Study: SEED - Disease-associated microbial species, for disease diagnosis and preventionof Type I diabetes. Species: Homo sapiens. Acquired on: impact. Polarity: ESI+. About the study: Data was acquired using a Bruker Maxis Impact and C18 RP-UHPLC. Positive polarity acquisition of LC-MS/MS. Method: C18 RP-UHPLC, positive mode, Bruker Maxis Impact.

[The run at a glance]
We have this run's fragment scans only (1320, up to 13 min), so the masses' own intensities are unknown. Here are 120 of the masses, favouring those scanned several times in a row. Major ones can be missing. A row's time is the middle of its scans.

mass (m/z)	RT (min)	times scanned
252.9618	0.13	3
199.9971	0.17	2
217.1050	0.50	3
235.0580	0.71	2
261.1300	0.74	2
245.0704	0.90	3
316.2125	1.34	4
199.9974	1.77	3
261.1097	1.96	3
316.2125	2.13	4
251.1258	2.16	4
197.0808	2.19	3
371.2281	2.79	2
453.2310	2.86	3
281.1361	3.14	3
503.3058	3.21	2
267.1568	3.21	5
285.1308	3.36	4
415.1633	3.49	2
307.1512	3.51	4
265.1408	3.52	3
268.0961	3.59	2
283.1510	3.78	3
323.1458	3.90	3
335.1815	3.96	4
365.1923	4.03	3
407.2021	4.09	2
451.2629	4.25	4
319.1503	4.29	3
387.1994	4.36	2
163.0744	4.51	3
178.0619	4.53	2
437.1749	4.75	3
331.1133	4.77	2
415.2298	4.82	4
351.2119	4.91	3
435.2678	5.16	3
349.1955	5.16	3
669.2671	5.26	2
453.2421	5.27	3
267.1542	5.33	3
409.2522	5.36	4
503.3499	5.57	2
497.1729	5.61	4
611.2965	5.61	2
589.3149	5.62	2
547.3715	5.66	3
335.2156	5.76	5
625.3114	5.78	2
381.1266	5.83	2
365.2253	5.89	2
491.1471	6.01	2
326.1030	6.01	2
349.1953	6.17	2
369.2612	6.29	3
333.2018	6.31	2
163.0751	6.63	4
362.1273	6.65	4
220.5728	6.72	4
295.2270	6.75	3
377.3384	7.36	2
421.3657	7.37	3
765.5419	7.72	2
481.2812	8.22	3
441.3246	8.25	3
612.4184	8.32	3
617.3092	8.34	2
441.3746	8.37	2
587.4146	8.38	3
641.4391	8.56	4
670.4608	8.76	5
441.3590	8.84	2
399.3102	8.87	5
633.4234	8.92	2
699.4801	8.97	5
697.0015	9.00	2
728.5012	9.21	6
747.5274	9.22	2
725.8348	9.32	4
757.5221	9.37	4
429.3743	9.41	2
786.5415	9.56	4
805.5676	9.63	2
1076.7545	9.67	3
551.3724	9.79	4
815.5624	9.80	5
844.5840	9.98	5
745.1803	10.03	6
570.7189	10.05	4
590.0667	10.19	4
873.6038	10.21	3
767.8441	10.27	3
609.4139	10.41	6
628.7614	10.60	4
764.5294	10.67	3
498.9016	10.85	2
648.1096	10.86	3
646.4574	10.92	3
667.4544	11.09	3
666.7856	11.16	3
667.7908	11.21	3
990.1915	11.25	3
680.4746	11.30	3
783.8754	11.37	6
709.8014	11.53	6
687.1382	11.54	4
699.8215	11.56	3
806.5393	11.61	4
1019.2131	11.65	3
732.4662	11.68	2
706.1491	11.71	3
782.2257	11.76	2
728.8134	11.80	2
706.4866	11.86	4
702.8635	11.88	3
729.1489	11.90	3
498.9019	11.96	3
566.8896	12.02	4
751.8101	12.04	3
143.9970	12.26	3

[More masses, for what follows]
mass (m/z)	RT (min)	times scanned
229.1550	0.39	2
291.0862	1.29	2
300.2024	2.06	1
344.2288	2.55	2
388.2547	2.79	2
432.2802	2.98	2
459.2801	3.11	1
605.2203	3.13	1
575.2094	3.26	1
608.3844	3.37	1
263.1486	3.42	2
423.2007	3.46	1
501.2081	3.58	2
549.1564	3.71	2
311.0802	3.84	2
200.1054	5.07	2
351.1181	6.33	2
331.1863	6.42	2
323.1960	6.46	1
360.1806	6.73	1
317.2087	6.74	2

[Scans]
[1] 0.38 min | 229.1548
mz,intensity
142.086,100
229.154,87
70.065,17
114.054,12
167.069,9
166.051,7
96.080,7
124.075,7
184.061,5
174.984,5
Tentatively Tmap, CC(C(=O)N1CCCC1C(=O)[O-])[N+](C)(C)C (C11H21N2O3, [M]+). This scan alone may not settle the call.
Ranked candidates:
  Tmap, CC(C(=O)N1CCCC1C(=O)[O-])[N+](C)(C)C as [M]+ 59%
  C[N+](C)(C)CCC(=O)N1CCCC1C(=O)O as [M]+ (in silico) 3%
  something else 38%

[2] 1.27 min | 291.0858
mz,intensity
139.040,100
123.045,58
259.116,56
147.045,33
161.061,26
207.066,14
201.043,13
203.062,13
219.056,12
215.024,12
[M+H]+ of C15H14O6, probably epicatechin, Oc1cc(O)c2c(c1)OC(c1ccc(O)c(O)c1)C(O)C2.
Ranked candidates for C15H14O6 [M+H]+:
  epicatechin, Oc1cc(O)c2c(c1)OC(c1ccc(O)c(O)c1)C(O)C2 78%
  Oc1cc(O)c(CC2OC2c2ccc(O)c(O)c2)c(O)c1 3%
  something else 19%

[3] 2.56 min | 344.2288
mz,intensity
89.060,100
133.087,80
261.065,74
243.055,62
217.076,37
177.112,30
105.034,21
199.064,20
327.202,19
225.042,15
Likely heptaethylene glycol, OCCOCCOCCOCCOCCOCCOCCO or a close isomer (C14H30O8, [M+NH4]+).
Ranked candidates for C14H30O8 [M+NH4]+:
  heptaethylene glycol, OCCOCCOCCOCCOCCOCCOCCO 33%
  something else 67%

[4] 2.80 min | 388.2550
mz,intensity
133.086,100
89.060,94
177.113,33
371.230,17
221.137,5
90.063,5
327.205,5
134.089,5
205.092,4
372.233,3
[M+NH4]+ of C16H34O9, probably Octaethylene glycol, OCCOCCOCCOCCOCCOCCOCCOCCO. Likely class: Organooxygen compounds.
Ranked candidates for C16H34O9 [M+NH4]+:
  Octaethylene glycol, OCCOCCOCCOCCOCCOCCOCCOCCO 87%
  something else 13%

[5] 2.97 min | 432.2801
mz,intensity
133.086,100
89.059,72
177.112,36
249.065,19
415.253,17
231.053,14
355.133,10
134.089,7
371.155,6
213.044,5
[M+NH4]+ of C18H38O10, probably Nonaethylene glycol, OCCOCCOCCOCCOCCOCCOCCOCCOCCO.
Ranked candidates for C18H38O10 [M+NH4]+:
  Nonaethylene glycol, OCCOCCOCCOCCOCCOCCOCCOCCOCCO 84%
  something else 16%

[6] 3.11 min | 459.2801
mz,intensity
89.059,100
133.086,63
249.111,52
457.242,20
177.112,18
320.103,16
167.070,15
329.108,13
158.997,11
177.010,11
Tentatively decaethylene glycol, OCCOCCOCCOCCOCCOCCOCCOCCOCCOCCO (C20H42O11, [M+H]+).
Ranked candidates for C20H42O11 [M+H]+:
  decaethylene glycol, OCCOCCOCCOCCOCCOCCOCCOCCOCCOCCO 63%
  something else 37%

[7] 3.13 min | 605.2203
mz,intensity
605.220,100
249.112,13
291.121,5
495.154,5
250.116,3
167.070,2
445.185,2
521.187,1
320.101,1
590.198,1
[M+Na]+ of C28H38O13; a weak lead is COc1cc(C2c3c(cc(OC)c(OC)c3O)CC(CO)C2COC2OC(CO)C(O)C(O)C2O)cc(OC)c1O or something close to it.

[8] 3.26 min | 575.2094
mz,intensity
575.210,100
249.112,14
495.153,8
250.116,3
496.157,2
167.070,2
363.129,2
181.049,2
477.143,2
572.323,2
Likely Lyoniside, COc1cc(C2c3c(cc(OC)c(O)c3OC)CC(CO)C2COC2OCC(O)C(O)C2O)cc(OC)c1O or a close isomer (C27H36O12, [M+Na]+).
Ranked candidates for C27H36O12 [M+Na]+:
  Lyoniside, COc1cc(C2c3c(cc(OC)c(O)c3OC)CC(CO)C2COC2OCC(O)C(O)C2O)cc(OC)c1O 25%
  COc1cc(C2c3c(cc(OC)c(OC4OCC(O)C(O)C4O)c3OC)CC(CO)C2CO)cc(OC)c1O 5%
  something else 70%

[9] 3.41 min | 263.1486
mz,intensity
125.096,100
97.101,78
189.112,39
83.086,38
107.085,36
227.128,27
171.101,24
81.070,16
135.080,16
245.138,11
[M+H]+ of C12H22O6. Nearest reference: MG 9:1;O2; the fit is partial. The places of the oxygens and of any double bond are not determined.

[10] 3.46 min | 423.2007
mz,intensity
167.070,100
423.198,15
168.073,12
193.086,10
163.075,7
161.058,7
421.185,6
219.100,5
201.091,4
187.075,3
Tentatively 5,5'-Dimethoxysecoisolariciresinol, COc1cc(CC(CO)C(CO)Cc2cc(OC)c(O)c(OC)c2)cc(OC)c1O (C22H30O8, [M+H]+). Likely class: Dibenzylbutane lignans.
Ranked candidates for C22H30O8 [M+H]+:
  5,5'-Dimethoxysecoisolariciresinol, COc1cc(CC(CO)C(CO)Cc2cc(OC)c(O)c(OC)c2)cc(OC)c1O 58%
  COc1cc(CC(O)C(O)CC(O)CCc2cc(OC)c(O)c(OC)c2)ccc1O 4%
  something else 38%

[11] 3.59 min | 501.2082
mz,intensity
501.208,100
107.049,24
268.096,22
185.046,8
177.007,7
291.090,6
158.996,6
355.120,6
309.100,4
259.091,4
[M+Na]+ of C25H34O9; a weak lead is OCC1OC(OC(CCc2ccc(O)cc2)CC(O)CCc2ccc(O)cc2)C(O)C(O)C1O or something close to it.

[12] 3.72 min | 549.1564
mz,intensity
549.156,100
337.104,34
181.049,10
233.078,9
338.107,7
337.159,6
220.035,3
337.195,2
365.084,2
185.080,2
[M+Na]+ of C24H30O13; a weak lead is COc1cc(C(=O)OCC2OC(Oc3cc(OC)c(OC)c(OC)c3)C(O)C(O)C2O)cc(OC)c1O or something close to it. Likely class: Tannins. Another ion of the same compound would help confirm this.

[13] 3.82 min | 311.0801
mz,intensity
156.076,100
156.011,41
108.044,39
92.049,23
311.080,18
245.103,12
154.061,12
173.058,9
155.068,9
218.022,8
Level 2: Sulfadimethoxine | C12H14N4O4S | [M+H]+ | COc1cc(NS(=O)(=O)c2ccc(N)cc2)nc(OC)n1 Ambiguous: Sulfadoxine (COc1ncnc(NS(=O)(=O)c2ccc(N)cc2)c1OC) fits too.

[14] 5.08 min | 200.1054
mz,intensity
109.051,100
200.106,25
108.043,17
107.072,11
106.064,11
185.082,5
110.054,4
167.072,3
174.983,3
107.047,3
[M+H]+ of C13H13NO; a weak lead is 3-(4-methylanilino)phenol, Cc1ccc(Nc2cccc(O)c2)cc1 or something close to it. Likely class: Benzene and substituted derivatives.

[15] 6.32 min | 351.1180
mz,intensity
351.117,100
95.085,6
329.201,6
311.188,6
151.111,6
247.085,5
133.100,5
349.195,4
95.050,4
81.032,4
Tentatively 2-(2-benzoyloxyethoxy)ethyl 4-methylbenzoate, Cc1ccc(C(=O)OCCOCCOC(=O)c2ccccc2)cc1 (C19H20O5, [M+Na]+). Another ion of the same compound would help confirm this.

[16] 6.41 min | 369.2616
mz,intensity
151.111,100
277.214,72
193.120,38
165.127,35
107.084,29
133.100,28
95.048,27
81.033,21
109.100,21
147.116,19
Probably MG 18:3;O, C21H36O5, as [M+H]+.

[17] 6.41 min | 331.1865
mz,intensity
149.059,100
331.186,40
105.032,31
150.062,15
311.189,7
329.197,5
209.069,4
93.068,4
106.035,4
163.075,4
Tentatively 2-(2-heptoxyethoxy)ethyl benzoate, CCCCCCCOCCOCCOC(=O)c1ccccc1 (C18H28O4, [M+Na]+).
Ranked candidates for C18H28O4 [M+Na]+:
  2-(2-heptoxyethoxy)ethyl benzoate, CCCCCCCOCCOCCOC(=O)c1ccccc1 56%
  something else 44%

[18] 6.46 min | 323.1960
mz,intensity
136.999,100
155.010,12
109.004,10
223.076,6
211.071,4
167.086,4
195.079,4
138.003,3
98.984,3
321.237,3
Tentatively butyl 3-dibutoxyphosphorylpropanoate, CCCCOC(=O)CCP(=O)(OCCCC)OCCCC (C15H31O5P, [M+H]+). Likely class: Organic phosphonic acids and derivatives.
Ranked candidates for C15H31O5P [M+H]+:
  butyl 3-dibutoxyphosphorylpropanoate, CCCCOC(=O)CCP(=O)(OCCCC)OCCCC 70%
  something else 30%

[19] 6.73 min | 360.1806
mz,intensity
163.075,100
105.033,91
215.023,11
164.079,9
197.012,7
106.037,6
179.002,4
Tentatively Di(propylene glycol) dibenzoate, CC(COCC(C)OC(=O)c1ccccc1)OC(=O)c1ccccc1 (C20H22O5, [M+NH4]+).
Ranked candidates for C20H22O5 [M+NH4]+:
  Di(propylene glycol) dibenzoate, CC(COCC(C)OC(=O)c1ccccc1)OC(=O)c1ccccc1 62%
  2-(2-benzoyloxypropoxy)propyl benzoate, CC(COC(=O)c1ccccc1)OCC(C)OC(=O)c1ccccc1 14%
  2-(1-benzoyloxypropan-2-yloxy)propyl benzoate, CC(COC(=O)c1ccccc1)OC(C)COC(=O)c1ccccc1 6%
  3-(3-benzoyloxypropoxy)propyl benzoate, O=C(OCCCOCCCOC(=O)c1ccccc1)c1ccccc1 4%
  something else 14%

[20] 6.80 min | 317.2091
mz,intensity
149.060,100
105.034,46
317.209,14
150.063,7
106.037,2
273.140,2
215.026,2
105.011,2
A weak lead: FA 18:3;O, C18H30O3, [M+Na]+. Another ion of the same compound would help confirm this.

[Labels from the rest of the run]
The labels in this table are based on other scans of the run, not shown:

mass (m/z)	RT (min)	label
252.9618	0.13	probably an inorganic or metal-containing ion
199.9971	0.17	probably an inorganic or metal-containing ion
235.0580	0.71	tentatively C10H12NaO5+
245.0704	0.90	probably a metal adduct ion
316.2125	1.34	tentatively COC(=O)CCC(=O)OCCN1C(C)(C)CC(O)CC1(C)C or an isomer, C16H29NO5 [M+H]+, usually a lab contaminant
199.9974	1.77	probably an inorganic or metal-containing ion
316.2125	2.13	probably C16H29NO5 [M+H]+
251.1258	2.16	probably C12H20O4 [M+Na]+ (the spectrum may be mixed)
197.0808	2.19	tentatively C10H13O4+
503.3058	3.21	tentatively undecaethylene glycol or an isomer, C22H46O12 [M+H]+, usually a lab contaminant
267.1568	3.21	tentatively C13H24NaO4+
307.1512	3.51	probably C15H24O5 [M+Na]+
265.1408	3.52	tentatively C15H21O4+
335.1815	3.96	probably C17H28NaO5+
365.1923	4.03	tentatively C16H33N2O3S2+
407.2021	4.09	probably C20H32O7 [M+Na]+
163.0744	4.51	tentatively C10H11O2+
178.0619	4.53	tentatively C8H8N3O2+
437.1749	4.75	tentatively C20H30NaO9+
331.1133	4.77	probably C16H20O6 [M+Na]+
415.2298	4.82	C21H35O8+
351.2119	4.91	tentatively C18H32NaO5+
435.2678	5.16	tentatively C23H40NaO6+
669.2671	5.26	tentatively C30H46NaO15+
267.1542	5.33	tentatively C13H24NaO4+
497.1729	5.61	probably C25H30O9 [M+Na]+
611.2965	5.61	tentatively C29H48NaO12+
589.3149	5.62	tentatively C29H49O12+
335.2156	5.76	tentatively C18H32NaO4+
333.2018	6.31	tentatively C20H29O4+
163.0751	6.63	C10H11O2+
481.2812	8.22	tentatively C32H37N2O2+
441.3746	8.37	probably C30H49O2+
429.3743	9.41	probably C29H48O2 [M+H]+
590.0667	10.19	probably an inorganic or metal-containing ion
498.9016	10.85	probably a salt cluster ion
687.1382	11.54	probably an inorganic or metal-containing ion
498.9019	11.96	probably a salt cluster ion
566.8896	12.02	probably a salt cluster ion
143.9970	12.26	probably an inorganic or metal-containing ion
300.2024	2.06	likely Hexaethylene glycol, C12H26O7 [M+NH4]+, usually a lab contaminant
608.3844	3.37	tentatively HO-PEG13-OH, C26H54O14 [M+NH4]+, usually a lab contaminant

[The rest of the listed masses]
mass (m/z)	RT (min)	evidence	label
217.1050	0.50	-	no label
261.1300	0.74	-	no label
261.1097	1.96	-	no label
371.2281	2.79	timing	probably [M+H]+ of the molecule that gives 388.2547 (likely Octaethylene glycol), usually a lab contaminant
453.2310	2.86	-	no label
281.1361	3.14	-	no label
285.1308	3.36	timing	probably [M+Na]+ of the molecule that gives 263.1486 (tentatively MG 9:1;O2 or an isomer)
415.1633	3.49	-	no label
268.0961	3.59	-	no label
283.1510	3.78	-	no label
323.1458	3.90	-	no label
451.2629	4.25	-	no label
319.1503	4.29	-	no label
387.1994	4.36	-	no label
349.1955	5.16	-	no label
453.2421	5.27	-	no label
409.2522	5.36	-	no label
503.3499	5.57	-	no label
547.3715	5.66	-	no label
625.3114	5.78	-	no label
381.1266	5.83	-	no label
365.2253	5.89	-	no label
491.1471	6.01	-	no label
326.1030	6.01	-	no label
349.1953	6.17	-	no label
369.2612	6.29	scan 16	likely MG 18:3;O, C21H36O5 [M+H]+
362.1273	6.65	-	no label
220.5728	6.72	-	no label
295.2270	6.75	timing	probably [M+H]+ of the molecule that gives 317.2087 (tentatively FA 18:3;O)
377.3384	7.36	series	probably an ethoxylated polymer, in a series 44.026 Da apart in neutral mass
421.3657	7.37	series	probably an ethoxylated polymer, in a series 44.026 Da apart in neutral mass
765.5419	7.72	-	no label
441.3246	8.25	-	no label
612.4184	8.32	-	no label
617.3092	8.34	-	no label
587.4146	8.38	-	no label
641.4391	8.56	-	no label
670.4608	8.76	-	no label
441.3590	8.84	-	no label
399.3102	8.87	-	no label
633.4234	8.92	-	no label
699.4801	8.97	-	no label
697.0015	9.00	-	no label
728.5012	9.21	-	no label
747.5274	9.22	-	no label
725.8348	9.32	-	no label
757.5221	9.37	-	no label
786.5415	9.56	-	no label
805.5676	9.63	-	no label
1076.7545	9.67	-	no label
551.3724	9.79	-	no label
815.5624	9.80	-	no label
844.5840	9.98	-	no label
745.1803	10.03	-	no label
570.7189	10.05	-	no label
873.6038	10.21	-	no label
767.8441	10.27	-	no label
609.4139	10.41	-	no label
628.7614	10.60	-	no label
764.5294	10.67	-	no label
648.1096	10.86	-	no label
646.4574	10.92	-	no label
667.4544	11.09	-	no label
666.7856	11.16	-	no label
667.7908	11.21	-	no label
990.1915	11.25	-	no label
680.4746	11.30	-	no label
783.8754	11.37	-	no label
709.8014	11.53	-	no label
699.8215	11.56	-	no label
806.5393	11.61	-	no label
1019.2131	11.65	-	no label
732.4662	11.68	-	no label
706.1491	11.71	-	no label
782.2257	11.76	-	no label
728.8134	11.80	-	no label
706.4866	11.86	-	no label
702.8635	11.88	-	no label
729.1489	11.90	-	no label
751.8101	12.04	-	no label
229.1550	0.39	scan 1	tentatively Tmap, C11H21N2O3 [M]+
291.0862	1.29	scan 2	likely epicatechin, C15H14O6 [M+H]+
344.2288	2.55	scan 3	likely heptaethylene glycol or an isomer, C14H30O8 [M+NH4]+, usually a lab contaminant
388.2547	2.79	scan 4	likely Octaethylene glycol, C16H34O9 [M+NH4]+, usually a lab contaminant
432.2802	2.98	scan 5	likely Nonaethylene glycol, C18H38O10 [M+NH4]+, usually a lab contaminant
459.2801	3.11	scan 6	tentatively decaethylene glycol, C20H42O11 [M+H]+, usually a lab contaminant
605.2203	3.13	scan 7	tentatively COc1cc(C2c3c(cc(OC)c(OC)c3O)CC(CO)C2COC2OC(CO)C(O)C(O)C2O)cc(OC)c1O or an isomer, C28H38O13 [M+Na]+
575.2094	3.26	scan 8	likely Lyoniside or an isomer, C27H36O12 [M+Na]+
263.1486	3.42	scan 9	tentatively MG 9:1;O2 or an isomer, C12H22O6 [M+H]+
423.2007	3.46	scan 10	tentatively 5,5'-Dimethoxysecoisolariciresinol, C22H30O8 [M+H]+
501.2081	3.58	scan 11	tentatively OCC1OC(OC(CCc2ccc(O)cc2)CC(O)CCc2ccc(O)cc2)C(O)C(O)C1O or an isomer, C25H34O9 [M+Na]+
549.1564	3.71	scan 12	tentatively COc1cc(C(=O)OCC2OC(Oc3cc(OC)c(OC)c(OC)c3)C(O)C(O)C2O)cc(OC)c1O or an isomer, C24H30O13 [M+Na]+
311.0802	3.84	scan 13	putatively Sulfadimethoxine or an isomer, C12H14N4O4S [M+H]+, often an added standard
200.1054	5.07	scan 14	tentatively 3-(4-methylanilino)phenol or an isomer, C13H13NO [M+H]+
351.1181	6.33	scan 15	tentatively 2-(2-benzoyloxyethoxy)ethyl 4-methylbenzoate, C19H20O5 [M+Na]+, usually a lab contaminant
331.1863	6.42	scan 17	tentatively 2-(2-heptoxyethoxy)ethyl benzoate, C18H28O4 [M+Na]+, usually a lab contaminant
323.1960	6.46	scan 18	tentatively butyl 3-dibutoxyphosphorylpropanoate, C15H31O5P [M+H]+, usually a lab contaminant
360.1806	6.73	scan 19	tentatively Di(propylene glycol) dibenzoate, C20H22O5 [M+NH4]+, usually a lab contaminant
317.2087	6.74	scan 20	tentatively FA 18:3;O, C18H30O3 [M+Na]+

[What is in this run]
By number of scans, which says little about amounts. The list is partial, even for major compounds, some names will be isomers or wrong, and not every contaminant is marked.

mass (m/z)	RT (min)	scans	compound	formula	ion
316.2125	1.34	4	tentatively COC(=O)CCC(=O)OCCN1C(C)(C)CC(O)CC1(C)C or an isomer, usually a lab contaminant	C16H29NO5	[M+H]+
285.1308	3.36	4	tentatively MG 9:1;O2 or an isomer	C12H22O6	probably [M+Na]+
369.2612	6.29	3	likely MG 18:3;O	C21H36O5	[M+H]+
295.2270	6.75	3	tentatively FA 18:3;O	C18H30O3	probably [M+H]+
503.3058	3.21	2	tentatively undecaethylene glycol or an isomer, usually a lab contaminant	C22H46O12	[M+H]+
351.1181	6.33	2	tentatively 2-(2-benzoyloxyethoxy)ethyl 4-methylbenzoate, usually a lab contaminant	C19H20O5	[M+Na]+
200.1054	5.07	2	tentatively 3-(4-methylanilino)phenol or an isomer	C13H13NO	[M+H]+
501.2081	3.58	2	tentatively OCC1OC(OC(CCc2ccc(O)cc2)CC(O)CCc2ccc(O)cc2)C(O)C(O)C1O or an isomer	C25H34O9	[M+Na]+
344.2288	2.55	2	likely heptaethylene glycol or an isomer, usually a lab contaminant	C14H30O8	[M+NH4]+
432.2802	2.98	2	likely Nonaethylene glycol, usually a lab contaminant	C18H38O10	[M+NH4]+
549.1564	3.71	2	tentatively COc1cc(C(=O)OCC2OC(Oc3cc(OC)c(OC)c(OC)c3)C(O)C(O)C2O)cc(OC)c1O or an isomer	C24H30O13	[M+Na]+
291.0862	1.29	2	likely epicatechin	C15H14O6	[M+H]+
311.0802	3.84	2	putatively Sulfadimethoxine or an isomer, often an added standard	C12H14N4O4S	[M+H]+
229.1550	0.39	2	tentatively Tmap	C11H21N2O3	[M]+
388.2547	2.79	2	likely Octaethylene glycol, usually a lab contaminant	C16H34O9	[M+NH4]+
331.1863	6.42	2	tentatively 2-(2-heptoxyethoxy)ethyl benzoate, usually a lab contaminant	C18H28O4	[M+Na]+
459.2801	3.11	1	tentatively decaethylene glycol, usually a lab contaminant	C20H42O11	[M+H]+
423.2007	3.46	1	tentatively 5,5'-Dimethoxysecoisolariciresinol	C22H30O8	[M+H]+
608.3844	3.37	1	tentatively HO-PEG13-OH, usually a lab contaminant	C26H54O14	[M+NH4]+
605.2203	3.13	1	tentatively COc1cc(C2c3c(cc(OC)c(OC)c3O)CC(CO)C2COC2OC(CO)C(O)C(O)C2O)cc(OC)c1O or an isomer	C28H38O13	[M+Na]+
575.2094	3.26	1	likely Lyoniside or an isomer	C27H36O12	[M+Na]+
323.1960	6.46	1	tentatively butyl 3-dibutoxyphosphorylpropanoate, usually a lab contaminant	C15H31O5P	[M+H]+
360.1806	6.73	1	tentatively Di(propylene glycol) dibenzoate, usually a lab contaminant	C20H22O5	[M+NH4]+
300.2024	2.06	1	likely Hexaethylene glycol, usually a lab contaminant	C12H26O7	[M+NH4]+